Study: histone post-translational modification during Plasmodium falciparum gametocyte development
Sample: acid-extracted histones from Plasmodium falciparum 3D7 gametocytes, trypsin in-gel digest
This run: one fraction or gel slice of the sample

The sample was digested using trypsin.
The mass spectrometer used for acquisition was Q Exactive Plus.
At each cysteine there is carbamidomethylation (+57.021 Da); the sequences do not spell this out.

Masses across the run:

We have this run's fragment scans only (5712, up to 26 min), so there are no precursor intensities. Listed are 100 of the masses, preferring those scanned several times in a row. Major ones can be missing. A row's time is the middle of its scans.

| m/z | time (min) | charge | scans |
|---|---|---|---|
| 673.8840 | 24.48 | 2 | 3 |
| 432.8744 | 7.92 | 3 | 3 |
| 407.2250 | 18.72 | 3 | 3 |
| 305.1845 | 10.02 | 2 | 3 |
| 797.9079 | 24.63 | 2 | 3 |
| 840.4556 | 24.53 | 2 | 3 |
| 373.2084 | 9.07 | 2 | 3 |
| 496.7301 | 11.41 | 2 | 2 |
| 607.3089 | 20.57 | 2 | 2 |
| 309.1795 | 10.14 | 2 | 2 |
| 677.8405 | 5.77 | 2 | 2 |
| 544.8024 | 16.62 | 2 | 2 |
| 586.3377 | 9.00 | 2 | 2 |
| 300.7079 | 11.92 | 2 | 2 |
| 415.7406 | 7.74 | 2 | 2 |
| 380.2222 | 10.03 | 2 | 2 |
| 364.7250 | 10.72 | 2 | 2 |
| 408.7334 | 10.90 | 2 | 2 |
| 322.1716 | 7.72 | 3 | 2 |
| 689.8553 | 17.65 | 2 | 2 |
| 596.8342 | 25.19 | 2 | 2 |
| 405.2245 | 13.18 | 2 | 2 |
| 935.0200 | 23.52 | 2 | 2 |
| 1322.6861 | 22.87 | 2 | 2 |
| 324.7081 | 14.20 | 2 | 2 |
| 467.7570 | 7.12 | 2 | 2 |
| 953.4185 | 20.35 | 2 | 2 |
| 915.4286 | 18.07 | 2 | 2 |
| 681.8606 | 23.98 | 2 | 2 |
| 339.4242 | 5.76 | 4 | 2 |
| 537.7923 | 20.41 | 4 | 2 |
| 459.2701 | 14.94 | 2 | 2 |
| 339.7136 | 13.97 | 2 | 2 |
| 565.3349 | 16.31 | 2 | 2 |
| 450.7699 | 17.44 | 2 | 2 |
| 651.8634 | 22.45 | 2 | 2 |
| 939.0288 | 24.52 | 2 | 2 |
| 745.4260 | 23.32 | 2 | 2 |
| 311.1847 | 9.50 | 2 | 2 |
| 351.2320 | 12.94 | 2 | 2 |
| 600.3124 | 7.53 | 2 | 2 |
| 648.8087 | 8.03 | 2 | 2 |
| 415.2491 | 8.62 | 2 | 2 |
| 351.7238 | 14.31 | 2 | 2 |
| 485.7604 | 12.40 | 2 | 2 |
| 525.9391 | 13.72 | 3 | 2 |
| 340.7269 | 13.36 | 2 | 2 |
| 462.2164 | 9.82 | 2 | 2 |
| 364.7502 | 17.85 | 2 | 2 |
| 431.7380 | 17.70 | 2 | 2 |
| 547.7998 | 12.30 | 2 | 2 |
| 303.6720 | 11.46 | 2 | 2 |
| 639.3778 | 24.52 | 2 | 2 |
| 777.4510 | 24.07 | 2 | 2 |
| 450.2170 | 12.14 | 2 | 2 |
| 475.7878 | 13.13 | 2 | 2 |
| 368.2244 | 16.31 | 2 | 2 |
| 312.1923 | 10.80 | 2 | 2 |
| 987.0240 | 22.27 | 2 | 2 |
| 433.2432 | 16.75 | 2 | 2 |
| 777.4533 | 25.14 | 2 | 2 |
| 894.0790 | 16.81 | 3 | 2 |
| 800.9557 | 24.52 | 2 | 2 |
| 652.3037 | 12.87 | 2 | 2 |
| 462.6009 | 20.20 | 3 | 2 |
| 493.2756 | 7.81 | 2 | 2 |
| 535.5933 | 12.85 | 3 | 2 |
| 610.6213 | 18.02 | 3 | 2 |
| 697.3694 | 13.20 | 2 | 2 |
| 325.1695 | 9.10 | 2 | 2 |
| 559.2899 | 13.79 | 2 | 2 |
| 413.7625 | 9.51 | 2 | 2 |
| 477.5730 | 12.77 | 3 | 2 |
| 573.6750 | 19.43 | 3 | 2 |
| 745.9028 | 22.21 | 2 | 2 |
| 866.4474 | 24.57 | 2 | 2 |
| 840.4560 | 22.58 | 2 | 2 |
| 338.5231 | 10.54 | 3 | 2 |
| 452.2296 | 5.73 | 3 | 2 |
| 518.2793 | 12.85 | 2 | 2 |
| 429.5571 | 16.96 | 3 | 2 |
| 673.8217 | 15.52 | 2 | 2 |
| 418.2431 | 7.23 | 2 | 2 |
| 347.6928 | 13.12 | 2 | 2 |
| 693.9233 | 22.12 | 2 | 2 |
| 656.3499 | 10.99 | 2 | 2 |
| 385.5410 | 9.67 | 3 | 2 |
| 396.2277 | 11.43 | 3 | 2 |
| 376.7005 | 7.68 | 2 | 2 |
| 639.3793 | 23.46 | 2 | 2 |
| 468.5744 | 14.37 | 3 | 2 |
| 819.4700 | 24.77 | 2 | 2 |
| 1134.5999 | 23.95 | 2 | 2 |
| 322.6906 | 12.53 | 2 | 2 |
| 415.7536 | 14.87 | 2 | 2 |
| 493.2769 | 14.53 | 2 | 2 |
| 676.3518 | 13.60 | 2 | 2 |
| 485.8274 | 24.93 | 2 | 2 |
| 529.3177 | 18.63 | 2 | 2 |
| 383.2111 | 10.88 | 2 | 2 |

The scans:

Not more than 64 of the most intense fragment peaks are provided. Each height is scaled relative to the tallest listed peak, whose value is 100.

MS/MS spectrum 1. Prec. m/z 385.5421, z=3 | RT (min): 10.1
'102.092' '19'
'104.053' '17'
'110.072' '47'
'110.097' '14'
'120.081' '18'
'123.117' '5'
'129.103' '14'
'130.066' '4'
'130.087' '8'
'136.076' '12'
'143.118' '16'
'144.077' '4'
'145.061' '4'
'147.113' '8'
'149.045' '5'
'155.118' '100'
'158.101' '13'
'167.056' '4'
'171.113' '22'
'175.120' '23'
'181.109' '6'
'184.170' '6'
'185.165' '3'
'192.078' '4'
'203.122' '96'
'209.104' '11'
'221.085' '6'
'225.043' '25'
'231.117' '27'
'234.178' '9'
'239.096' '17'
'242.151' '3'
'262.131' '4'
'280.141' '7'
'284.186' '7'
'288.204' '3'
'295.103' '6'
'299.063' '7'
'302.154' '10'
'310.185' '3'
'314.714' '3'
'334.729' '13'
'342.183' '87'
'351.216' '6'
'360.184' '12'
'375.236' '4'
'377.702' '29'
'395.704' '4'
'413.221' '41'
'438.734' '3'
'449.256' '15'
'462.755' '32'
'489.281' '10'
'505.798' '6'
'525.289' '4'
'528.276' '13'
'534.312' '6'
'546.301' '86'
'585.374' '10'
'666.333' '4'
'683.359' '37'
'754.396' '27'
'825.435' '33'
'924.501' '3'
Proposed peptide: VMVAAHGNSLR
Match confidence: 99%
Protein: Phosphoglycerate mutase (PF3D7_1120100, Q8IIG6)
Assignments:
'102.092' '19' [?]
'104.053' '17' [immonium M]
'110.072' '47' [immonium H]
'110.097' '14' [?]
'120.081' '18' [?]
'123.117' '5' [?]
'129.103' '14' [?]
'130.066' '4' [?]
'130.087' '8' [?]
'136.076' '12' [?]
'143.118' '16' [int. VA-CO]
'144.077' '4' [?]
'145.061' '4' [?]
'147.113' '8' [?]
'149.045' '5' [?]
'155.118' '100' [?]
'158.101' '13' [?]
'167.056' '4' [?]
'171.113' '22' [int. VA]
'175.120' '23' [y1+]
'181.109' '6' [int. AH-CO]
'184.170' '6' [?]
'185.165' '3' [?]
'192.078' '4' [?]
'203.122' '96' [a2+]
'209.104' '11' [int. AH]
'221.085' '6' [?]
'225.043' '25' [?]
'231.117' '27' [b2+]
'234.178' '9' [?]
'239.096' '17' [?]
'242.151' '3' [int. VAA]
'262.131' '4' [?]
'280.141' '7' [int. AAH]
'284.186' '7' [?]
'288.204' '3' [y2+]
'295.103' '6' [?]
'299.063' '7' [?]
'302.154' '10' [int. MVA]
'310.185' '3' [?]
'314.714' '3' [?]
'334.729' '13' [?]
'342.183' '87' [y6++]
'351.216' '6' [?]
'360.184' '12' [?]
'375.236' '4' [y3+]
'377.702' '29' [y7++]
'395.704' '4' [?]
'413.221' '41' [y8++]
'438.734' '3' [?]
'449.256' '15' [?]
'462.755' '32' [y9++]
'489.281' '10' [y4+]
'505.798' '6' [?]
'525.289' '4' [?]
'528.276' '13' [y10++]
'534.312' '6' [?]
'546.301' '86' [y5+]
'585.374' '10' [?]
'666.333' '4' [?]
'683.359' '37' [y6+]
'754.396' '27' [y7+]
'825.435' '33' [y8+]
'924.501' '3' [y9+]

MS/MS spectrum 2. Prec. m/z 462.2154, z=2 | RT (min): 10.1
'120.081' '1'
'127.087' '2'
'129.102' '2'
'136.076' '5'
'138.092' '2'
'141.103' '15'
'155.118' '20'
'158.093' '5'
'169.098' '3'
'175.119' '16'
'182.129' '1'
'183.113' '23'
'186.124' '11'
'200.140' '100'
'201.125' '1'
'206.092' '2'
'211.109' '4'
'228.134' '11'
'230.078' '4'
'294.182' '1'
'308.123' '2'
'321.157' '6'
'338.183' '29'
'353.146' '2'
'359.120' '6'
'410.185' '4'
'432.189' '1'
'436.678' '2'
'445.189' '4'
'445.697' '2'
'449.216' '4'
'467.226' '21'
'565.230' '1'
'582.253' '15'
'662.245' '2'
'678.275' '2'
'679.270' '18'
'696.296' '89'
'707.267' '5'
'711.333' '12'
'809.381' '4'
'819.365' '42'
Proposed peptide: NINDEYR
Match confidence: 99%
Protein: Glideosome associated protein with multiple membrane spans 3 (PF3D7_1406800, Q8IM26)
Assignments:
'120.081' '1' [?]
'127.087' '2' [?]
'129.102' '2' [?]
'136.076' '5' [immonium Y]
'138.092' '2' [?]
'141.103' '15' [?]
'155.118' '20' [?]
'158.093' '5' [y1-NH3+]
'169.098' '3' [?]
'175.119' '16' [y1+]
'182.129' '1' [?]
'183.113' '23' [?]
'186.124' '11' [?]
'200.140' '100' [a2+]
'201.125' '1' [?]
'206.092' '2' [?]
'211.109' '4' [b2-NH3+]
'228.134' '11' [b2+]
'230.078' '4' [int. ND]
'294.182' '1' [?]
'308.123' '2' [?]
'321.157' '6' [y2-NH3+]
'338.183' '29' [y2+]
'353.146' '2' [?]
'359.120' '6' [int. NDE]
'410.185' '4' [?]
'432.189' '1' [?]
'436.678' '2' [?]
'445.189' '4' [?]
'445.697' '2' [?]
'449.216' '4' [y3-H2O+]
'467.226' '21' [y3+]
'565.230' '1' [y4-NH3+]
'582.253' '15' [y4+]
'662.245' '2' [?]
'678.275' '2' [?]
'679.270' '18' [y5-NH3+]
'696.296' '89' [y5+]
'707.267' '5' [?]
'711.333' '12' [?]
'809.381' '4' [y6+]
'819.365' '42' [?]

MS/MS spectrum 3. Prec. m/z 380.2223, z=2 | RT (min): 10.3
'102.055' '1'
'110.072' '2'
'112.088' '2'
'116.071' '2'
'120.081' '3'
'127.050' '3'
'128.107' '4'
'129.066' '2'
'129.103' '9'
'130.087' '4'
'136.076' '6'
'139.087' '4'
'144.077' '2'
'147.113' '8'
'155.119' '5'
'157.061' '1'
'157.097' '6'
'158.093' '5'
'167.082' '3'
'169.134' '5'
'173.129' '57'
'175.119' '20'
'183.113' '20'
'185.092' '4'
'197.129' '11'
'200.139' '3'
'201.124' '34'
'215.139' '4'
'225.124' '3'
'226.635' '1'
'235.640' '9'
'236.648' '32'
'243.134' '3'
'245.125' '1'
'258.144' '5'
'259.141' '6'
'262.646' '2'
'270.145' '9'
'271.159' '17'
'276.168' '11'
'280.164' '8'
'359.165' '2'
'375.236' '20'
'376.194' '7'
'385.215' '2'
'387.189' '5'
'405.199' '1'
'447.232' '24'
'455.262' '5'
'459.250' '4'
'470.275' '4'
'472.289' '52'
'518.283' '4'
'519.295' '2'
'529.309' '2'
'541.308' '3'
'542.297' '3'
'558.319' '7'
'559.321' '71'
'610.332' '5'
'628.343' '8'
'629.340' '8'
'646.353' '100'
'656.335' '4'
Proposed peptide: ISSPVTR
Match confidence: 99%
Protein: Mitochondrial phosphate carrier protein (PF3D7_1202200, Q8I623)
Assignments:
'102.055' '1' [?]
'110.072' '2' [?]
'112.088' '2' [immonium R-NH3]
'116.071' '2' [?]
'120.081' '3' [?]
'127.050' '3' [?]
'128.107' '4' [?]
'129.066' '2' [?]
'129.103' '9' [?]
'130.087' '4' [?]
'136.076' '6' [?]
'139.087' '4' [?]
'144.077' '2' [?]
'147.113' '8' [?]
'155.119' '5' [?]
'157.061' '1' [?]
'157.097' '6' [int. SP-CO]
'158.093' '5' [y1-NH3+]
'167.082' '3' [int. SP-H2O]
'169.134' '5' [int. PV-CO]
'173.129' '57' [a2+]
'175.119' '20' [y1+]
'183.113' '20' [b2-H2O+]
'185.092' '4' [int. SP]
'197.129' '11' [int. PV]
'200.139' '3' [?]
'201.124' '34' [b2+]
'215.139' '4' [?]
'225.124' '3' [?]
'226.635' '1' [?]
'235.640' '9' [?]
'236.648' '32' [y4++]
'243.134' '3' [?]
'245.125' '1' [?]
'258.144' '5' [?]
'259.141' '6' [y2-NH3+]
'262.646' '2' [?]
'270.145' '9' [b3-H2O+]
'271.159' '17' [y5-H2O++]
'276.168' '11' [y2+]
'280.164' '8' [y5++]
'359.165' '2' [?]
'375.236' '20' [y3+]
'376.194' '7' [?]
'385.215' '2' [?]
'387.189' '5' [?]
'405.199' '1' [?]
'447.232' '24' [?]
'455.262' '5' [y4-NH3+]
'459.250' '4' [?]
'470.275' '4' [?]
'472.289' '52' [y4+]
'518.283' '4' [?]
'519.295' '2' [?]
'529.309' '2' [?]
'541.308' '3' [y5-H2O+]
'542.297' '3' [y5-NH3+]
'558.319' '7' [?]
'559.321' '71' [y5+]
'610.332' '5' [?]
'628.343' '8' [y6-H2O+]
'629.340' '8' [?]
'646.353' '100' [y6+]
'656.335' '4' [?]

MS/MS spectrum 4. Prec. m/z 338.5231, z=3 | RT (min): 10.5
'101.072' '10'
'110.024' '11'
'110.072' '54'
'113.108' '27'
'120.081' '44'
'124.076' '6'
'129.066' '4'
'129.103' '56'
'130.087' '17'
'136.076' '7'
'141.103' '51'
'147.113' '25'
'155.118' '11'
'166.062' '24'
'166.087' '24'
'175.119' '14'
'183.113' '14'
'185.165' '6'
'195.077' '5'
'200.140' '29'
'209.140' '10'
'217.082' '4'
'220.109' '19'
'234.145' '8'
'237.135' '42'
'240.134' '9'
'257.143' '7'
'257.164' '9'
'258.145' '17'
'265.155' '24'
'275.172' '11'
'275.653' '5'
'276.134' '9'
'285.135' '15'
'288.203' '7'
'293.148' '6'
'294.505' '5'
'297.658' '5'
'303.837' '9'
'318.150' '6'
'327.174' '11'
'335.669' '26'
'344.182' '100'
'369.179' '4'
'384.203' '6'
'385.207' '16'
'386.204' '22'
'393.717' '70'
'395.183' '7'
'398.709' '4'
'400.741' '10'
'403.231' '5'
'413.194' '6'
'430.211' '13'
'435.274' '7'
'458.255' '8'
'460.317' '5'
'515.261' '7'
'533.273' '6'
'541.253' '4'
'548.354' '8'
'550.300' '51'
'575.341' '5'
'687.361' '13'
Proposed peptide: NLVHFQQK
Match confidence: 99%
Protein: 60S ribosomal protein L24, putative (PF3D7_1309100, Q8IEM3)
Assignments:
'101.072' '10' [immonium Q]
'110.024' '11' [?]
'110.072' '54' [immonium H]
'113.108' '27' [?]
'120.081' '44' [immonium F]
'124.076' '6' [?]
'129.066' '4' [?]
'129.103' '56' [y1-H2O+]
'130.087' '17' [y1-NH3+]
'136.076' '7' [?]
'141.103' '51' [?]
'147.113' '25' [y1+]
'155.118' '11' [?]
'166.062' '24' [?]
'166.087' '24' [?]
'175.119' '14' [?]
'183.113' '14' [?]
'185.165' '6' [?]
'195.077' '5' [?]
'200.140' '29' [a2+]
'209.140' '10' [int. VH-CO]
'217.082' '4' [?]
'220.109' '19' [?]
'234.145' '8' [?]
'237.135' '42' [int. VH]
'240.134' '9' [?]
'257.143' '7' [?]
'257.164' '9' [y2-H2O+]
'258.145' '17' [y2-NH3+]
'265.155' '24' [?]
'275.172' '11' [y2+]
'275.653' '5' [y4++]
'276.134' '9' [int. FQ]
'285.135' '15' [int. HF]
'288.203' '7' [?]
'293.148' '6' [?]
'294.505' '5' [?]
'297.658' '5' [b5-NH3++]
'303.837' '9' [?]
'318.150' '6' [?]
'327.174' '11' [?]
'335.669' '26' [y5-NH3++]
'344.182' '100' [y5++]
'369.179' '4' [?]
'384.203' '6' [int. VHF]
'385.207' '16' [y6-NH3++]
'386.204' '22' [y3-NH3+]
'393.717' '70' [y6++]
'395.183' '7' [?]
'398.709' '4' [?]
'400.741' '10' [?]
'403.231' '5' [y3+]
'413.194' '6' [int. HFQ]
'430.211' '13' [?]
'435.274' '7' [?]
'458.255' '8' [?]
'460.317' '5' [?]
'515.261' '7' [?]
'533.273' '6' [y4-NH3+]
'541.253' '4' [int. HFQQ]
'548.354' '8' [?]
'550.300' '51' [y4+]
'575.341' '5' [?]
'687.361' '13' [y5+]

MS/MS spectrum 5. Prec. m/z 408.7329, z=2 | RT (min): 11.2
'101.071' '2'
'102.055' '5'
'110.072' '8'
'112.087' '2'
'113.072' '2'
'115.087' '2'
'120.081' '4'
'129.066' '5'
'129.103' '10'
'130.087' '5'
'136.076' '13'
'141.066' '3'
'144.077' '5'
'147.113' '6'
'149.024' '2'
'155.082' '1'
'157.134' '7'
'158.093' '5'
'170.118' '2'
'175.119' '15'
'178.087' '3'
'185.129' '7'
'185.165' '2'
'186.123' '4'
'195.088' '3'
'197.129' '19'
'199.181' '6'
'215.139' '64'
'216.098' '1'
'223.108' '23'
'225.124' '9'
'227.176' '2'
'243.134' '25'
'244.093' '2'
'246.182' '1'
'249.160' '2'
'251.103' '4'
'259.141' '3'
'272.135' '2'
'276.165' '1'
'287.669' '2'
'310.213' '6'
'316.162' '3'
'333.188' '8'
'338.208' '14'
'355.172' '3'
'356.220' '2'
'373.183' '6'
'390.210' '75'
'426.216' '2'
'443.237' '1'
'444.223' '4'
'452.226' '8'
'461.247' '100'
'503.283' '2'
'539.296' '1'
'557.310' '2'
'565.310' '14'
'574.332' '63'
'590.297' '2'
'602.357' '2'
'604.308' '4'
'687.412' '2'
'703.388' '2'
Proposed peptide: ELLAGGTR
Match confidence: 99%
Protein: DNA/RNA-binding protein ALBA4 (ALBA4, A0A5K1K8Y8)
Assignments:
'101.071' '2' [int. AG-CO]
'102.055' '5' [a1+]
'110.072' '8' [?]
'112.087' '2' [immonium R-NH3]
'113.072' '2' [?]
'115.087' '2' [?]
'120.081' '4' [?]
'129.066' '5' [int. AG]
'129.103' '10' [?]
'130.087' '5' [?]
'136.076' '13' [?]
'141.066' '3' [?]
'144.077' '5' [?]
'147.113' '6' [?]
'149.024' '2' [?]
'155.082' '1' [?]
'157.134' '7' [int. LA-CO]
'158.093' '5' [y1-NH3+]
'170.118' '2' [?]
'175.119' '15' [y1+]
'178.087' '3' [?]
'185.129' '7' [int. LA]
'185.165' '2' [?]
'186.123' '4' [?]
'195.088' '3' [?]
'197.129' '19' [?]
'199.181' '6' [int. LL-CO]
'215.139' '64' [a2+]
'216.098' '1' [int. GGT]
'223.108' '23' [?]
'225.124' '9' [b2-H2O+]
'227.176' '2' [int. LL]
'243.134' '25' [b2+]
'244.093' '2' [?]
'246.182' '1' [?]
'249.160' '2' [?]
'251.103' '4' [?]
'259.141' '3' [y2-NH3+]
'272.135' '2' [?]
'276.165' '1' [y2+]
'287.669' '2' [y6++]
'310.213' '6' [?]
'316.162' '3' [y3-NH3+]
'333.188' '8' [y3+]
'338.208' '14' [b3-H2O+]
'355.172' '3' [?]
'356.220' '2' [b3+]
'373.183' '6' [y4-NH3+]
'390.210' '75' [y4+]
'426.216' '2' [?]
'443.237' '1' [y5-H2O+]
'444.223' '4' [y5-NH3+]
'452.226' '8' [?]
'461.247' '100' [y5+]
'503.283' '2' [?]
'539.296' '1' [?]
'557.310' '2' [y6-NH3+]
'565.310' '14' [?]
'574.332' '63' [y6+]
'590.297' '2' [?]
'602.357' '2' [?]
'604.308' '4' [?]
'687.412' '2' [y7+]
'703.388' '2' [?]

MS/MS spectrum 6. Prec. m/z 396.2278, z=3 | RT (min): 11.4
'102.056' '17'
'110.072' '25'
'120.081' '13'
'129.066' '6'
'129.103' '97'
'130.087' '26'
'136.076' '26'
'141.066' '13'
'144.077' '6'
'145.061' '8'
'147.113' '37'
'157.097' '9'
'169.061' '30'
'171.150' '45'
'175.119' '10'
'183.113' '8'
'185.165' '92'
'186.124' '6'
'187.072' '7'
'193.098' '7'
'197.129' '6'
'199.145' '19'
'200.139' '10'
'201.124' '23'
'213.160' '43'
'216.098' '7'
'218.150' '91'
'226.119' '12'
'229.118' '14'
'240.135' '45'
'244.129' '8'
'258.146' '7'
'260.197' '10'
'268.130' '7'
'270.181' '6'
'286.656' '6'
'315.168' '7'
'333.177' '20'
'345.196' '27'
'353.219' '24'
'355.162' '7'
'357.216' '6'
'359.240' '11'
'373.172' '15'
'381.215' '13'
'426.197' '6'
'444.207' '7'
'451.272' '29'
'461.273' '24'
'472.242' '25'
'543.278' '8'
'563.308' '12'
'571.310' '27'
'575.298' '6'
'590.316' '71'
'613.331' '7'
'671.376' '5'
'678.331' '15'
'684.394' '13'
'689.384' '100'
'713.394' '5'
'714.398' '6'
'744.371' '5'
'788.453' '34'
Proposed peptide: EGVIVVEKDAK
Match confidence: 99%
Protein: 40S ribosomal protein S10, putative (PF3D7_0719700, Q8IBQ5)
Assignments:
'102.056' '17' [a1+]
'110.072' '25' [?]
'120.081' '13' [?]
'129.066' '6' [?]
'129.103' '97' [y1-H2O+]
'130.087' '26' [y1-NH3+]
'136.076' '26' [?]
'141.066' '13' [?]
'144.077' '6' [?]
'145.061' '8' [?]
'147.113' '37' [y1+]
'157.097' '9' [int. GV]
'169.061' '30' [b2-H2O+]
'171.150' '45' [int. VV-CO]
'175.119' '10' [?]
'183.113' '8' [?]
'185.165' '92' [int. VI-CO]
'186.124' '6' [?]
'187.072' '7' [b2+]
'193.098' '7' [?]
'197.129' '6' [?]
'199.145' '19' [int. VV]
'200.139' '10' [y2-H2O+]
'201.124' '23' [y2-NH3+]
'213.160' '43' [int. VI]
'216.098' '7' [?]
'218.150' '91' [y2+]
'226.119' '12' [?]
'229.118' '14' [int. VE]
'240.135' '45' [?]
'244.129' '8' [int. KD]
'258.146' '7' [a3+]
'260.197' '10' [?]
'268.130' '7' [b3-H2O+]
'270.181' '6' [int. GVI]
'286.656' '6' [y5-H2O++]
'315.168' '7' [y3-H2O+]
'333.177' '20' [y3+]
'345.196' '27' [y6++]
'353.219' '24' [?]
'355.162' '7' [int. EKD-H2O]
'357.216' '6' [int. VEK]
'359.240' '11' [?]
'373.172' '15' [int. EKD]
'381.215' '13' [b4-H2O+]
'426.197' '6' [?]
'444.207' '7' [int. EKDA]
'451.272' '29' [y8++]
'461.273' '24' [y4+]
'472.242' '25' [int. VEKD]
'543.278' '8' [?]
'563.308' '12' [?]
'571.310' '27' [?]
'575.298' '6' [?]
'590.316' '71' [y5+]
'613.331' '7' [?]
'671.376' '5' [y6-H2O+]
'678.331' '15' [?]
'684.394' '13' [?]
'689.384' '100' [y6+]
'713.394' '5' [?]
'714.398' '6' [?]
'744.371' '5' [?]
'788.453' '34' [y7+]

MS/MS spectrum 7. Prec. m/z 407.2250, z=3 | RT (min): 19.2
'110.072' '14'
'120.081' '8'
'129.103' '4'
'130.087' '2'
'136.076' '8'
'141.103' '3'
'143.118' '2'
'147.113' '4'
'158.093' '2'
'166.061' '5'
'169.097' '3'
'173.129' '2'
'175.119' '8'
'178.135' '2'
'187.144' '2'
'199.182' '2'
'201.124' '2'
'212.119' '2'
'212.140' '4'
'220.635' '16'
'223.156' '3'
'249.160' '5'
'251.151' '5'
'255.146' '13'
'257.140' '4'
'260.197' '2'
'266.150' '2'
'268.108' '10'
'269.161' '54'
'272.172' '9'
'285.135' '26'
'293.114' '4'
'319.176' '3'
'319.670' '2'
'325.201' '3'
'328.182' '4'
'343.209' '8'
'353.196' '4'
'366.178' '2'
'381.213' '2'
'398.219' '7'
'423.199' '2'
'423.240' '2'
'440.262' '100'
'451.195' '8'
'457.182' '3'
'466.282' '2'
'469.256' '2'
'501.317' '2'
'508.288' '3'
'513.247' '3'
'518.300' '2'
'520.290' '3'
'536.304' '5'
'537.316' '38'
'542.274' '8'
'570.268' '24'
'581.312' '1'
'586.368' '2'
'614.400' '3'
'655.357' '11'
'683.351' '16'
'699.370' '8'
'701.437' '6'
Proposed peptide: FHLDGIPPAPR
Match confidence: 99%
Protein: Heat shock 70 kDa protein (P11144)
Assignments:
'110.072' '14' [immonium H]
'120.081' '8' [immonium F]
'129.103' '4' [?]
'130.087' '2' [?]
'136.076' '8' [?]
'141.103' '3' [int. PA-CO]
'143.118' '2' [?]
'147.113' '4' [?]
'158.093' '2' [y1-NH3+]
'166.061' '5' [?]
'169.097' '3' [int. PA]
'173.129' '2' [?]
'175.119' '8' [y1+]
'178.135' '2' [?]
'187.144' '2' [?]
'199.182' '2' [?]
'201.124' '2' [?]
'212.119' '2' [y4-NH3++]
'212.140' '4' [?]
'220.635' '16' [y4++]
'223.156' '3' [int. HL-CO]
'249.160' '5' [?]
'251.151' '5' [int. HL]
'255.146' '13' [y2-NH3+]
'257.140' '4' [a2+]
'260.197' '2' [?]
'266.150' '2' [int. PPA]
'268.108' '10' [?]
'269.161' '54' [y5++]
'272.172' '9' [y2+]
'285.135' '26' [b2+]
'293.114' '4' [?]
'319.176' '3' [?]
'319.670' '2' [?]
'325.201' '3' [y3-H2O+]
'328.182' '4' [?]
'343.209' '8' [y3+]
'353.196' '4' [?]
'366.178' '2' [int. HLD]
'381.213' '2' [?]
'398.219' '7' [b3+]
'423.199' '2' [int. HLDG]
'423.240' '2' [y4-NH3+]
'440.262' '100' [y4+]
'451.195' '8' [?]
'457.182' '3' [?]
'466.282' '2' [?]
'469.256' '2' [?]
'501.317' '2' [?]
'508.288' '3' [?]
'513.247' '3' [b4+]
'518.300' '2' [?]
'520.290' '3' [y5-NH3+]
'536.304' '5' [?]
'537.316' '38' [y5+]
'542.274' '8' [a5+]
'570.268' '24' [b5+]
'581.312' '1' [?]
'586.368' '2' [?]
'614.400' '3' [?]
'655.357' '11' [a6+]
'683.351' '16' [b6+]
'699.370' '8' [?]
'701.437' '6' [?]

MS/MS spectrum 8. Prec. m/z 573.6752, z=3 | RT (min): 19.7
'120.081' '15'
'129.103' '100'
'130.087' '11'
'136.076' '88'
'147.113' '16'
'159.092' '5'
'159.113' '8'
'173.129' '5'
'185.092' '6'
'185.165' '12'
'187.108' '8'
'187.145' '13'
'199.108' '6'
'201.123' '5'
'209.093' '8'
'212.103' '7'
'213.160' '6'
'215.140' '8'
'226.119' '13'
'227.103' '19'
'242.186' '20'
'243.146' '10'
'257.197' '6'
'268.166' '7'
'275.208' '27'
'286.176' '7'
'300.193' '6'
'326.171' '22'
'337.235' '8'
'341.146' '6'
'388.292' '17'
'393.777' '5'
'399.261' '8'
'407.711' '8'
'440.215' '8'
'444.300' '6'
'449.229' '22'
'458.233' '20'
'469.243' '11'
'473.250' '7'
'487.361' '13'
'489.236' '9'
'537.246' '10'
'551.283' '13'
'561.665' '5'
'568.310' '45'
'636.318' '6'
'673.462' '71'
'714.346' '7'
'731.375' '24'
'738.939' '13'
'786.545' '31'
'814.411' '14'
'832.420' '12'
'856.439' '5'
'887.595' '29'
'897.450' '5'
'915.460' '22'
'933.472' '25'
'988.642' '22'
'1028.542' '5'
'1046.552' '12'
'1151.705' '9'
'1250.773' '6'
Proposed peptide: KNPEVYTTLVSVIKK
Match confidence: 99%
Protein: Osmiophilic body protein G377 (PF3D7_1250100, Q8I4T3)
Assignments:
'120.081' '15' [?]
'129.103' '100' [y1-H2O+]
'130.087' '11' [y1-NH3+]
'136.076' '88' [immonium Y]
'147.113' '16' [y1+]
'159.092' '5' [?]
'159.113' '8' [int. VS-CO]
'173.129' '5' [?]
'185.092' '6' [?]
'185.165' '12' [int. LV-CO]
'187.108' '8' [int. VS]
'187.145' '13' [int. TL-CO]
'199.108' '6' [int. PE-CO]
'201.123' '5' [?]
'209.093' '8' [int. PE-H2O]
'212.103' '7' [int. NP]
'213.160' '6' [int. LV]
'215.140' '8' [int. TL]
'226.119' '13' [b2-NH3+]
'227.103' '19' [int. PE]
'242.186' '20' [int. IK]
'243.146' '10' [b2+]
'257.197' '6' [y2-H2O+]
'268.166' '7' [int. VSV-H2O]
'275.208' '27' [y2+]
'286.176' '7' [int. VSV]
'300.193' '6' [int. LVS]
'326.171' '22' [int. PEV]
'337.235' '8' [y6++]
'341.146' '6' [int. NPE]
'388.292' '17' [y3+]
'393.777' '5' [y7++]
'399.261' '8' [int. LVSV]
'407.711' '8' [b7-H2O++]
'440.215' '8' [int. NPEV]
'444.300' '6' [y8++]
'449.229' '22' [?]
'458.233' '20' [b8-H2O++]
'469.243' '11' [b4+]
'473.250' '7' [?]
'487.361' '13' [y4+]
'489.236' '9' [int. PEVY]
'537.246' '10' [?]
'551.283' '13' [b5-NH3+]
'561.665' '5' [?]
'568.310' '45' [b5+]
'636.318' '6' [?]
'673.462' '71' [y6+]
'714.346' '7' [b6-NH3+]
'731.375' '24' [b6+]
'738.939' '13' [y13++]
'786.545' '31' [y7+]
'814.411' '14' [b7-H2O+]
'832.420' '12' [b7+]
'856.439' '5' [?]
'887.595' '29' [y8+]
'897.450' '5' [?]
'915.460' '22' [b8-H2O+]
'933.472' '25' [b8+]
'988.642' '22' [y9+]
'1028.542' '5' [b9-H2O+]
'1046.552' '12' [b9+]
'1151.705' '9' [y10+]
'1250.773' '6' [y11+]

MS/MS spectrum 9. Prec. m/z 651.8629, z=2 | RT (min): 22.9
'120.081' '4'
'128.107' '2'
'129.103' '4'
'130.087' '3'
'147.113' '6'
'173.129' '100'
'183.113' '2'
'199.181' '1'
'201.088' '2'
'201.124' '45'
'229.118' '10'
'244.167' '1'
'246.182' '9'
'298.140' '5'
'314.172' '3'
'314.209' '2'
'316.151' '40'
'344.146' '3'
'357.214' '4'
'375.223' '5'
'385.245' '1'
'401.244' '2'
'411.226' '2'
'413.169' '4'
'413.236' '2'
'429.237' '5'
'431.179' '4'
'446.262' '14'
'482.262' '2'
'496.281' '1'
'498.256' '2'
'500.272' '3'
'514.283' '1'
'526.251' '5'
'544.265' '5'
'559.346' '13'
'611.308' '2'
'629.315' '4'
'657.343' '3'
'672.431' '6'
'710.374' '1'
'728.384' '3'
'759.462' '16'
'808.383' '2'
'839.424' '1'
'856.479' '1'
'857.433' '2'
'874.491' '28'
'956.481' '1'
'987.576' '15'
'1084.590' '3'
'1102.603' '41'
Proposed peptide: SLDLDSIIAEVK
Match confidence: 99%
Assignments:
'120.081' '4' [?]
'128.107' '2' [?]
'129.103' '4' [y1-H2O+]
'130.087' '3' [y1-NH3+]
'147.113' '6' [y1+]
'173.129' '100' [a2+]
'183.113' '2' [b2-H2O+]
'199.181' '1' [?]
'201.088' '2' [int. AE]
'201.124' '45' [b2+]
'229.118' '10' [int. LD]
'244.167' '1' [?]
'246.182' '9' [y2+]
'298.140' '5' [b3-H2O+]
'314.172' '3' [int. IAE]
'314.209' '2' [int. SII]
'316.151' '40' [b3+]
'344.146' '3' [int. DLD]
'357.214' '4' [y3-H2O+]
'375.223' '5' [y3+]
'385.245' '1' [int. SIIA]
'401.244' '2' [?]
'411.226' '2' [b4-H2O+]
'413.169' '4' [?]
'413.236' '2' [?]
'429.237' '5' [b4+]
'431.179' '4' [int. DLDS]
'446.262' '14' [y4+]
'482.262' '2' [?]
'496.281' '1' [?]
'498.256' '2' [?]
'500.272' '3' [?]
'514.283' '1' [?]
'526.251' '5' [b5-H2O+]
'544.265' '5' [b5+]
'559.346' '13' [y5+]
'611.308' '2' [?]
'629.315' '4' [?]
'657.343' '3' [?]
'672.431' '6' [y6+]
'710.374' '1' [?]
'728.384' '3' [?]
'759.462' '16' [y7+]
'808.383' '2' [?]
'839.424' '1' [?]
'856.479' '1' [y8-H2O+]
'857.433' '2' [?]
'874.491' '28' [y8+]
'956.481' '1' [?]
'987.576' '15' [y9+]
'1084.590' '3' [y10-H2O+]
'1102.603' '41' [y10+]

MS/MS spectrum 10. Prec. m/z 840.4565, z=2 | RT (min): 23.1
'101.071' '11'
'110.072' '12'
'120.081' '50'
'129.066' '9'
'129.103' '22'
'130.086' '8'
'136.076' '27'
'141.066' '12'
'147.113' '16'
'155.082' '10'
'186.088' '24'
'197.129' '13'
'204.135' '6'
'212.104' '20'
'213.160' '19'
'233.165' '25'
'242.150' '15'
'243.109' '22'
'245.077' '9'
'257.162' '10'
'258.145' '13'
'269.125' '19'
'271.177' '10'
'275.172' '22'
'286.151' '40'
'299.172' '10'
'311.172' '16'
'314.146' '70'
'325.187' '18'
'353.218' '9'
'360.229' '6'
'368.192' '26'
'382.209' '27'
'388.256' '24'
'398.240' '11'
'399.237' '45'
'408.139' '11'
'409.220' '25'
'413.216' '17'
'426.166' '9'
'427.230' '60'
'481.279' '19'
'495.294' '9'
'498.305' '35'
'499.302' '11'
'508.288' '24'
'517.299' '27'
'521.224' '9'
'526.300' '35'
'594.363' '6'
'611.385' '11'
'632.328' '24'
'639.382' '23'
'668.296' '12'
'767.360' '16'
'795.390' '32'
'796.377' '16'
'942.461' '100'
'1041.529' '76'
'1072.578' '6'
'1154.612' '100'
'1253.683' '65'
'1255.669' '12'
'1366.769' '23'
Proposed peptide: GAGGALVLVFYDELQK
Match confidence: 99%
Protein: ADP/ATP translocase (PF3D7_1037300, Q8IJ34)
Assignments:
'101.071' '11' [a2+]
'110.072' '12' [?]
'120.081' '50' [immonium F]
'129.066' '9' [b2+]
'129.103' '22' [y1-H2O+]
'130.086' '8' [y1-NH3+]
'136.076' '27' [immonium Y]
'141.066' '12' [?]
'147.113' '16' [y1+]
'155.082' '10' [?]
'186.088' '24' [b3+]
'197.129' '13' [?]
'204.135' '6' [?]
'212.104' '20' [?]
'213.160' '19' [int. LV]
'233.165' '25' [?]
'242.150' '15' [int. LQ]
'243.109' '22' [b4+]
'245.077' '9' [int. DE]
'257.162' '10' [y2-H2O+]
'258.145' '13' [y2-NH3+]
'269.125' '19' [?]
'271.177' '10' [?]
'275.172' '22' [y2+]
'286.151' '40' [a5+]
'299.172' '10' [int. GGAL]
'311.172' '16' [?]
'314.146' '70' [b5+]
'325.187' '18' [?]
'353.218' '9' [?]
'360.229' '6' [int. LVF]
'368.192' '26' [?]
'382.209' '27' [?]
'388.256' '24' [y3+]
'398.240' '11' [?]
'399.237' '45' [a6+]
'408.139' '11' [int. YDE]
'409.220' '25' [b6-H2O+]
'413.216' '17' [?]
'426.166' '9' [int. FYD]
'427.230' '60' [b6+]
'481.279' '19' [?]
'495.294' '9' [?]
'498.305' '35' [a7+]
'499.302' '11' [?]
'508.288' '24' [b7-H2O+]
'517.299' '27' [y4+]
'521.224' '9' [int. YDEL]
'526.300' '35' [b7+]
'594.363' '6' [?]
'611.385' '11' [a8+]
'632.328' '24' [y5+]
'639.382' '23' [b8+]
'668.296' '12' [?]
'767.360' '16' [?]
'795.390' '32' [y6+]
'796.377' '16' [?]
'942.461' '100' [y7+]
'1041.529' '76' [y8+]
'1072.578' '6' [?]
'1154.612' '100' [y9+]
'1253.683' '65' [y10+]
'1255.669' '12' [?]
'1366.769' '23' [y11+]

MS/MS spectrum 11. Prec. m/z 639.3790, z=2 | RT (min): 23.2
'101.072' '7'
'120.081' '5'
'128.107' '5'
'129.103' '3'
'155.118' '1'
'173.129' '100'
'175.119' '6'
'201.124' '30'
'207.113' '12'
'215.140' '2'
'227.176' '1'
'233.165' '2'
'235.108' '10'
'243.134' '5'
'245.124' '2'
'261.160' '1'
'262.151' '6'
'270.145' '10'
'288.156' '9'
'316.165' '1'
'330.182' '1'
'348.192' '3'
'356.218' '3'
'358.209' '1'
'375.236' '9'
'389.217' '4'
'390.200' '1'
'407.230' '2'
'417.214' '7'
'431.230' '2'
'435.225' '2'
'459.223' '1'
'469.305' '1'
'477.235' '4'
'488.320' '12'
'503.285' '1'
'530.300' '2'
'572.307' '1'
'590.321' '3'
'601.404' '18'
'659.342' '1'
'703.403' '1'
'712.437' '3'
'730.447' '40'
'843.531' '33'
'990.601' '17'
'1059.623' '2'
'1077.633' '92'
Proposed peptide: TVSFIEILLSR
Match confidence: 99%
Protein: DNA/RNA-binding protein ALBA1 (ALBA1, Q8IAX8)
Assignments:
'101.072' '7' [?]
'120.081' '5' [immonium F]
'128.107' '5' [?]
'129.103' '3' [?]
'155.118' '1' [?]
'173.129' '100' [a2+]
'175.119' '6' [y1+]
'201.124' '30' [b2+]
'207.113' '12' [int. SF-CO]
'215.140' '2' [int. IE-CO]
'227.176' '1' [int. IL]
'233.165' '2' [int. FI-CO]
'235.108' '10' [int. SF]
'243.134' '5' [int. IE]
'245.124' '2' [y2-NH3+]
'261.160' '1' [int. FI]
'262.151' '6' [y2+]
'270.145' '10' [b3-H2O+]
'288.156' '9' [b3+]
'316.165' '1' [?]
'330.182' '1' [int. SFI-H2O]
'348.192' '3' [int. SFI]
'356.218' '3' [int. IEI]
'358.209' '1' [y3-NH3+]
'375.236' '9' [y3+]
'389.217' '4' [?]
'390.200' '1' [int. FIE]
'407.230' '2' [a4+]
'417.214' '7' [b4-H2O+]
'431.230' '2' [?]
'435.225' '2' [b4+]
'459.223' '1' [?]
'469.305' '1' [int. IEIL]
'477.235' '4' [int. SFIE]
'488.320' '12' [y4+]
'503.285' '1' [int. FIEI]
'530.300' '2' [b5-H2O+]
'572.307' '1' [?]
'590.321' '3' [?]
'601.404' '18' [y5+]
'659.342' '1' [b6-H2O+]
'703.403' '1' [?]
'712.437' '3' [y6-H2O+]
'730.447' '40' [y6+]
'843.531' '33' [y7+]
'990.601' '17' [y8+]
'1059.623' '2' [y9-H2O+]
'1077.633' '92' [y9+]

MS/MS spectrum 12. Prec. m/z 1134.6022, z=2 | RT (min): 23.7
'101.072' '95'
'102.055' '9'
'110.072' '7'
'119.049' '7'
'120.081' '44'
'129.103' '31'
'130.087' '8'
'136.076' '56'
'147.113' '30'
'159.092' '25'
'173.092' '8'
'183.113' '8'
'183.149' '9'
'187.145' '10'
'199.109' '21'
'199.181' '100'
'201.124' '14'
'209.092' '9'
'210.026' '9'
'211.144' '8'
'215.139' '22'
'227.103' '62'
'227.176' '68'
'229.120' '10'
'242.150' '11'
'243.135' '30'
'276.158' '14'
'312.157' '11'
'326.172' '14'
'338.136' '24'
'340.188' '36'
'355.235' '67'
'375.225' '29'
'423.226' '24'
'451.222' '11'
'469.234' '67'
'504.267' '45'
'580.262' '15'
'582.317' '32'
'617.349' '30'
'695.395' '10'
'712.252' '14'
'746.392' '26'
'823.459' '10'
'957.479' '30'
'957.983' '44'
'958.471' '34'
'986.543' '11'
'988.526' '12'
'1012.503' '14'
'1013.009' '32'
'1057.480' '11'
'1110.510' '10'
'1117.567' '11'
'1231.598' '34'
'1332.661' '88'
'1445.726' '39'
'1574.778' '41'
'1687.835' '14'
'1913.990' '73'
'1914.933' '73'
Proposed peptide: IIQPEIEITNEELEIEVEK
Match confidence: 99%
Protein: PhIL1 interacting protein PIP2 (PF3D7_1431100, Q8ILF4)
Assignments:
'101.072' '95' [immonium Q]
'102.055' '9' [immonium E]
'110.072' '7' [?]
'119.049' '7' [?]
'120.081' '44' [?]
'129.103' '31' [y1-H2O+]
'130.087' '8' [y1-NH3+]
'136.076' '56' [?]
'147.113' '30' [y1+]
'159.092' '25' [?]
'173.092' '8' [?]
'183.113' '8' [?]
'183.149' '9' [?]
'187.145' '10' [int. IT-CO]
'199.109' '21' [int. PE-CO]
'199.181' '100' [a2+]
'201.124' '14' [int. EV-CO]
'209.092' '9' [int. PE-H2O]
'210.026' '9' [?]
'211.144' '8' [?]
'215.139' '22' [int. IT]
'227.103' '62' [int. PE]
'227.176' '68' [b2+]
'229.120' '10' [int. EV]
'242.150' '11' [int. IQ]
'243.135' '30' [int. EI]
'276.158' '14' [y2+]
'312.157' '11' [?]
'326.172' '14' [?]
'338.136' '24' [?]
'340.188' '36' [int. PEI]
'355.235' '67' [b3+]
'375.225' '29' [y3+]
'423.226' '24' [?]
'451.222' '11' [?]
'469.234' '67' [int. PEIE]
'504.267' '45' [y4+]
'580.262' '15' [?]
'582.317' '32' [int. PEIEI]
'617.349' '30' [y5+]
'695.395' '10' [?]
'712.252' '14' [?]
'746.392' '26' [y6+]
'823.459' '10' [b7+]
'957.479' '30' [y16++]
'957.983' '44' [y16++ iso1]
'958.471' '34' [?]
'986.543' '11' [?]
'988.526' '12' [y8+]
'1012.503' '14' [y17-H2O++]
'1013.009' '32' [y17-NH3++]
'1057.480' '11' [?]
'1110.510' '10' [?]
'1117.567' '11' [y9+]
'1231.598' '34' [y10+]
'1332.661' '88' [y11+]
'1445.726' '39' [y12+]
'1574.778' '41' [y13+]
'1687.835' '14' [y14+]
'1913.990' '73' [y16+]
'1914.933' '73' [?]

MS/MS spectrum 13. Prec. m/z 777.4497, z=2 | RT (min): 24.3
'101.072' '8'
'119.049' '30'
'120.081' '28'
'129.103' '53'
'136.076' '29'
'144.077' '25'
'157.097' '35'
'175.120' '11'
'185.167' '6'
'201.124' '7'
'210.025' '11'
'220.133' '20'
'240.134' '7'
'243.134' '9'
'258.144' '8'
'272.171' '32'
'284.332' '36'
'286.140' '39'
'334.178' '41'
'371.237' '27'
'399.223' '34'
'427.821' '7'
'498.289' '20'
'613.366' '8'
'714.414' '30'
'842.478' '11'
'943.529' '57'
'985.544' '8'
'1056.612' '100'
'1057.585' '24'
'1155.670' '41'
Proposed peptide: GVELVITQTLEVPR
Match confidence: 99%
Protein: PhIL1 interacting protein PIP3 (PF3D7_1430800, Q8ILF6)
Assignments:
'101.072' '8' [immonium Q]
'119.049' '30' [?]
'120.081' '28' [?]
'129.103' '53' [a2+]
'136.076' '29' [?]
'144.077' '25' [?]
'157.097' '35' [b2+]
'175.120' '11' [y1+]
'185.167' '6' [?]
'201.124' '7' [?]
'210.025' '11' [?]
'220.133' '20' [?]
'240.134' '7' [?]
'243.134' '9' [int. EL]
'258.144' '8' [a3+]
'272.171' '32' [y2+]
'284.332' '36' [?]
'286.140' '39' [b3+]
'334.178' '41' [?]
'371.237' '27' [y3+]
'399.223' '34' [b4+]
'427.821' '7' [?]
'498.289' '20' [b5+]
'613.366' '8' [y5+]
'714.414' '30' [y6+]
'842.478' '11' [y7+]
'943.529' '57' [y8+]
'985.544' '8' [?]
'1056.612' '100' [y9+]
'1057.585' '24' [?]
'1155.670' '41' [y10+]

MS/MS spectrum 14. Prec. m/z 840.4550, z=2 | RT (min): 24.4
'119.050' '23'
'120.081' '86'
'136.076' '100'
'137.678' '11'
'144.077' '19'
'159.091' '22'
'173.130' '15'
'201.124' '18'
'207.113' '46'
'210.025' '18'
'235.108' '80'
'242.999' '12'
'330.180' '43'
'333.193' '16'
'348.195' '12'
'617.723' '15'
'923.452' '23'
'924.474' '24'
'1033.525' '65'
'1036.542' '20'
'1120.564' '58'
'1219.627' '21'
Proposed peptide: VTFIVSPGSNFIDGVK
Match confidence: 90%
Protein: Glideosome-associated protein 50 (GAP50, Q8I2X3)
Assignments:
'119.050' '23' [?]
'120.081' '86' [immonium F]
'136.076' '100' [?]
'137.678' '11' [?]
'144.077' '19' [?]
'159.091' '22' [?]
'173.130' '15' [a2+]
'201.124' '18' [b2+]
'207.113' '46' [?]
'210.025' '18' [?]
'235.108' '80' [?]
'242.999' '12' [?]
'330.180' '43' [b3-H2O+]
'333.193' '16' [?]
'348.195' '12' [b3+]
'617.723' '15' [?]
'923.452' '23' [?]
'924.474' '24' [?]
'1033.525' '65' [y10+]
'1036.542' '20' [?]
'1120.564' '58' [y11+]
'1219.627' '21' [y12+]

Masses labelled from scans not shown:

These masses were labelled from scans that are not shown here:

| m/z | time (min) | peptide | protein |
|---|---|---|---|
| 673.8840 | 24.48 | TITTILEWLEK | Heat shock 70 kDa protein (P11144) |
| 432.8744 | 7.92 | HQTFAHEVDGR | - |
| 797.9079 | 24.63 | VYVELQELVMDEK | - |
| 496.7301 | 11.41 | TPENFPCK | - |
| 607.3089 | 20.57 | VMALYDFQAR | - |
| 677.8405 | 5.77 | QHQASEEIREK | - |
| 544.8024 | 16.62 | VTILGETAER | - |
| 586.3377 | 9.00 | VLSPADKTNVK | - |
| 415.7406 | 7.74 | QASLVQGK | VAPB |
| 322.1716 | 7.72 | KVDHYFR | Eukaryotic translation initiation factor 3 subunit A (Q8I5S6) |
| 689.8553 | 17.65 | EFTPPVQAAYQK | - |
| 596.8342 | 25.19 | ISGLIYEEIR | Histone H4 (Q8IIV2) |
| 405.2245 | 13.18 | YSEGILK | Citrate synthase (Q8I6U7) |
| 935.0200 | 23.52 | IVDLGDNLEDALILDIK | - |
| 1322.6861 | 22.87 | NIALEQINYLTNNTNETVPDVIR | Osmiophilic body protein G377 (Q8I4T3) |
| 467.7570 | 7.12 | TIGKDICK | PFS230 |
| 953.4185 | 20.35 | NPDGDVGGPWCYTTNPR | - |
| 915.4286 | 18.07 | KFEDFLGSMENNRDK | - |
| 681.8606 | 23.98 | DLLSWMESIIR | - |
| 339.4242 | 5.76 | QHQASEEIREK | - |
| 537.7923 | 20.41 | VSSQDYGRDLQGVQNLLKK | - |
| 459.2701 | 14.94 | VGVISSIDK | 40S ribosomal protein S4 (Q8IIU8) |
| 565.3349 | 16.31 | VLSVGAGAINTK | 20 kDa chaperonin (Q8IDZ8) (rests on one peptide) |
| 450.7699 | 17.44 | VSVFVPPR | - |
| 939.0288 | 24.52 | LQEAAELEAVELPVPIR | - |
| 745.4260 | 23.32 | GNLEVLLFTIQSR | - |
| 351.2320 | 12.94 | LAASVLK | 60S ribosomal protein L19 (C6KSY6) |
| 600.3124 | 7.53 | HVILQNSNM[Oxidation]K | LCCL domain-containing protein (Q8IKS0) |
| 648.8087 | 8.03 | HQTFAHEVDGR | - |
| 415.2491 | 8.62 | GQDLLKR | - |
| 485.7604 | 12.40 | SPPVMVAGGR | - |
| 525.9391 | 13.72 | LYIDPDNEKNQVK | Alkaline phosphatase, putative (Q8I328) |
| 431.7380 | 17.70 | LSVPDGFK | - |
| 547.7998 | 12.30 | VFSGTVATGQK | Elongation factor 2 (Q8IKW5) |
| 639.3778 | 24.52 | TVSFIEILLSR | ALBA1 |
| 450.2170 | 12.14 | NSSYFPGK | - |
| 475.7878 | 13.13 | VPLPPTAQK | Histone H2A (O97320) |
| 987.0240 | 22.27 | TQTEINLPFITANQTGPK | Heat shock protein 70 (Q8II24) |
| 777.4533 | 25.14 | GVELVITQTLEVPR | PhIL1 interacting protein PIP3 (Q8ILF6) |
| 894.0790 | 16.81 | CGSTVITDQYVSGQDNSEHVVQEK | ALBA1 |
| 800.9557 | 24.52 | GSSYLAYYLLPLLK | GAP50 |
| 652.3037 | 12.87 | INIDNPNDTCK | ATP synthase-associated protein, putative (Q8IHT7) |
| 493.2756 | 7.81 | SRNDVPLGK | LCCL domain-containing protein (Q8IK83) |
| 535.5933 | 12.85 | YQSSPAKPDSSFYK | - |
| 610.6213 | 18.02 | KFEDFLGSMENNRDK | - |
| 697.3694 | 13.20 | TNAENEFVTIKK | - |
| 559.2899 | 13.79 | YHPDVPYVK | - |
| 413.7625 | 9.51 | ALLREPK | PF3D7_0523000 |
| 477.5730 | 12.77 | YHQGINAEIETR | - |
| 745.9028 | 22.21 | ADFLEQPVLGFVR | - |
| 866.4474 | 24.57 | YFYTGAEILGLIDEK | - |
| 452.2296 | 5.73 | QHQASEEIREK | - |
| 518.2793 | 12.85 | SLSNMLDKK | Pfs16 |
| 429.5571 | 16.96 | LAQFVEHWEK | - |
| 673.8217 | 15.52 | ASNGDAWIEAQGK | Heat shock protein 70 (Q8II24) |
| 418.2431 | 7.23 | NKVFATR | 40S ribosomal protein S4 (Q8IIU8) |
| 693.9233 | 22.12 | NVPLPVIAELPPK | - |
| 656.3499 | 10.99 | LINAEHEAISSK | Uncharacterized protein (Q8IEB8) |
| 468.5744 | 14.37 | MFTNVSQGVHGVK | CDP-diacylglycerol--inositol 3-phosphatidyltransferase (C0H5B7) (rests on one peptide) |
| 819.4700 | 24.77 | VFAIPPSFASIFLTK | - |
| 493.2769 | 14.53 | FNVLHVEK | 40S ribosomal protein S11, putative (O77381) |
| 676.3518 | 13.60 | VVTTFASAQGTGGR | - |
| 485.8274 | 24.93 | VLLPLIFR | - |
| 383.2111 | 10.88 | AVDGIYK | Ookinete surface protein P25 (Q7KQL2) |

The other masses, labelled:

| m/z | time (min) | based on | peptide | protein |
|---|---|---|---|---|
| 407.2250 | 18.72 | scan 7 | FHLDGIPPAPR | Heat shock 70 kDa protein (P11144) |
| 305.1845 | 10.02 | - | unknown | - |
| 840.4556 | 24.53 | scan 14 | VTFIVSPGSNFIDGVK | GAP50 |
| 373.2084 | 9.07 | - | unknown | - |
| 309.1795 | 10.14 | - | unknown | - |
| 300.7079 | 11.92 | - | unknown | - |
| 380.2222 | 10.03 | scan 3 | ISSPVTR | Mitochondrial phosphate carrier protein (Q8I623) |
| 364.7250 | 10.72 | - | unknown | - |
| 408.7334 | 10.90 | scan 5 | ELLAGGTR | ALBA4 |
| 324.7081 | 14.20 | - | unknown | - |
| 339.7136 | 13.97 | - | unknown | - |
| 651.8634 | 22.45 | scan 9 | SLDLDSIIAEVK | - |
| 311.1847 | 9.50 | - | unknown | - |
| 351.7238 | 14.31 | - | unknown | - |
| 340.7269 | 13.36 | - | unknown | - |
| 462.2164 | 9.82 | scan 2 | NINDEYR | Glideosome associated protein with multiple membrane spans 3 (Q8IM26) |
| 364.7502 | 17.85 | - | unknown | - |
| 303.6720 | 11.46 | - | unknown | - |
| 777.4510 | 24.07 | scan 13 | GVELVITQTLEVPR | PhIL1 interacting protein PIP3 (Q8ILF6) |
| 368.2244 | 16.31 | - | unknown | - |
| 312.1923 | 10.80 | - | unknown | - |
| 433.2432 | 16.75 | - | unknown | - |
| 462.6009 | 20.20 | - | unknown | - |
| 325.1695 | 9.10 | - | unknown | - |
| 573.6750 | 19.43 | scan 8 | KNPEVYTTLVSVIKK | Osmiophilic body protein G377 (Q8I4T3) |
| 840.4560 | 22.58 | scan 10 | GAGGALVLVFYDELQK | ADP/ATP translocase (Q8IJ34) |
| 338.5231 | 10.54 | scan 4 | NLVHFQQK | 60S ribosomal protein L24, putative (Q8IEM3) |
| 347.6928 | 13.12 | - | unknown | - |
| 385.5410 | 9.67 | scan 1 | VMVAAHGNSLR | Phosphoglycerate mutase (Q8IIG6) |
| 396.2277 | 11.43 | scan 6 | EGVIVVEKDAK | 40S ribosomal protein S10, putative (Q8IBQ5) |
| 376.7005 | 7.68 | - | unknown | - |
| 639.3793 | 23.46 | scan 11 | TVSFIEILLSR | ALBA1 |
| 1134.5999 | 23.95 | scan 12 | IIQPEIEITNEELEIEVEK | PhIL1 interacting protein PIP2 (Q8ILF4) |
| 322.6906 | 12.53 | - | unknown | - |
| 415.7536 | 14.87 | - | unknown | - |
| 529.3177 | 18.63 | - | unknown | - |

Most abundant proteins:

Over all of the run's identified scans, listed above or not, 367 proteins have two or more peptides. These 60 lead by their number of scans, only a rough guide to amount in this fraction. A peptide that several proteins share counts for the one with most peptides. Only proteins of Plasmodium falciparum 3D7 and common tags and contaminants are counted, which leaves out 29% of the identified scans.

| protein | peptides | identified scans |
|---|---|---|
| Osmiophilic body protein G377 (PF3D7_1250100, Q8I4T3) | 145 | 219 |
| Gametocyte surface protein P230 (PFS230, P68874) | 118 | 145 |
| Heat shock 70 kDa protein (P11144) | 42 | 64 |
| Elongation factor 1-alpha (PF3D7_1357000, Q8I0P6) | 31 | 52 |
| Albumin (ALB, P02769, Bos taurus), a common contaminant | 37 | 50 |
| Secreted ookinete protein, putative (PF3D7_0513700, A0A5K1K8W5) | 36 | 50 |
| PhIL1 interacting protein PIP2 (PF3D7_1431100, Q8ILF4) | 25 | 47 |
| ATP-dependent 6-phosphofructokinase (PF3D7_1128300, Q8II80) | 38 | 45 |
| Endoplasmic reticulum chaperone BIP (PF3D7_0917900, Q8I2X4) | 29 | 43 |
| Glideosome-associated protein 50 (GAP50, Q8I2X3) | 22 | 35 |
| RNA helicase (PF3D7_0320800, O97285) | 21 | 34 |
| 14-3-3 protein I (14-3-3I, C0H4V6) | 24 | 33 |
| Uncharacterized protein (PF3D7_0608600, C6KST4) | 16 | 32 |
| LCCL/lectin adhesive-like protein 1 (PF3D7_1407000, Q8IM24) | 28 | 30 |
| Endoplasmin, putative (PF3D7_1222300, Q8I0V4) | 29 | 29 |
| Plasmodium RESA N-terminal domain-containing protein (PF3D7_1102500, Q8IIX5) | 20 | 29 |
| HSP40, subfamily A (PF3D7_1437900, Q8IL88) | 21 | 28 |
| Actin-1 (ACT1, Q8I4X0) | 20 | 26 |
| Gamete antigen 27/25 (PF3D7_1302100, Q8IEU2) | 15 | 26 |
| ATP synthase subunit alpha (PF3D7_0217100, O96252) | 24 | 25 |
| LCCL domain-containing protein (PF3D7_1475500, Q8IK83) | 23 | 25 |
| Heat shock protein 70 (PF3D7_1134000, Q8II24) | 20 | 24 |
| DNA/RNA-binding protein ALBA1 (ALBA1, Q8IAX8) | 13 | 24 |
| Uncharacterized protein (PF3D7_1404200, Q8IM52) | 11 | 24 |
| Enolase (ENO, Q8IJN7) | 17 | 23 |
| Karyopherin beta (PF3D7_0524000, Q8I3M5) | 19 | 22 |
| ATP synthase subunit beta (PF3D7_1235700, Q8I0V2) | 19 | 22 |
| Heat shock protein 90 (PF3D7_0708400, Q8IC05) | 18 | 22 |
| ABC transporter G family member 2 (PF3D7_1426500, Q8ILJ9) | 17 | 22 |
| Exported protein family 1 (PF3D7_0114000, B9ZSJ2) | 15 | 22 |
| DNA/RNA-binding protein ALBA4 (ALBA4, A0A5K1K8Y8) | 17 | 21 |
| Heat shock protein 60 (PF3D7_1015600, Q8IJN9) | 17 | 20 |
| Small ribosomal subunit protein eS1 (RPS3A, O97313) | 16 | 20 |
| LCCL domain-containing protein (PF3D7_1455800, Q8IKS0) | 16 | 19 |
| Thioredoxin-like mero protein (PF3D7_1104400, Q8IIV8) | 14 | 19 |
| Nucleosome assembly protein (PF3D7_0919000, Q8I2W3) | 14 | 19 |
| Protein disulfide-isomerase (PF3D7_0827900, C0H4Y6) | 17 | 18 |
| ADP/ATP translocase (PF3D7_1037300, Q8IJ34) | 16 | 18 |
| non-specific serine/threonine protein kinase (PF3D7_0719200, C0H4N8) | 14 | 18 |
| Large ribosomal subunit protein uL4 (PF3D7_0507100, Q8I431) | 12 | 18 |
| DnaJ protein, putative (PF3D7_0629200, C6KTC7) | 11 | 18 |
| Alkaline phosphatase, putative (PF3D7_0912400, Q8I328) | 14 | 17 |
| Gametocyte surface protein P45/48 (PF45/48, Q8I6T1) | 13 | 17 |
| V-type proton ATPase subunit a, putative (PF3D7_0806800, Q8IAQ8) | 13 | 17 |
| 40S ribosomal protein S4 (PF3D7_1105400, Q8IIU8) | 13 | 17 |
| 60 kDa chaperonin (PF3D7_1232100, Q8I0V3) | 16 | 16 |
| Heat shock protein 110 (PF3D7_0708800, Q8IC01) | 14 | 16 |
| Regulator of chromosome condensation, putative (PF3D7_0711500, C0H4M6) | 14 | 16 |
| Trailer hitch homolog, putative (PF3D7_1474900, Q8IK89) | 12 | 16 |
| Glideosome-associated protein 45 (GAP45, Q8I5I8) | 11 | 16 |
| 2-Cys peroxiredoxin (tpx1, Q9N699) | 10 | 16 |
| Small ribosomal subunit protein uS5 (PF3D7_1447000, Q8IL02) | 12 | 15 |
| Glideosome-associated protein 40, putative (PF3D7_0515700, Q8I3V1) | 11 | 15 |
| LCCL domain-containing protein (PF3D7_0109100, Q8I252) | 12 | 14 |
| non-specific serine/threonine protein kinase (PF3D7_1108400, Q8IIR9) | 12 | 14 |
| 60S ribosomal protein L13 (PF3D7_0814000, Q8IAX6) | 10 | 14 |
| Histone H4 (PF3D7_1105000, Q8IIV2) | 8 | 14 |
| PhIL1 interacting protein PIP3 (PF3D7_1430800, Q8ILF6) | 6 | 14 |
| 40S ribosomal protein S7 (PF3D7_1302800, Q8IET7) | 12 | 13 |
| Plasmepsin IV (PMIV, Q8IM16) | 11 | 13 |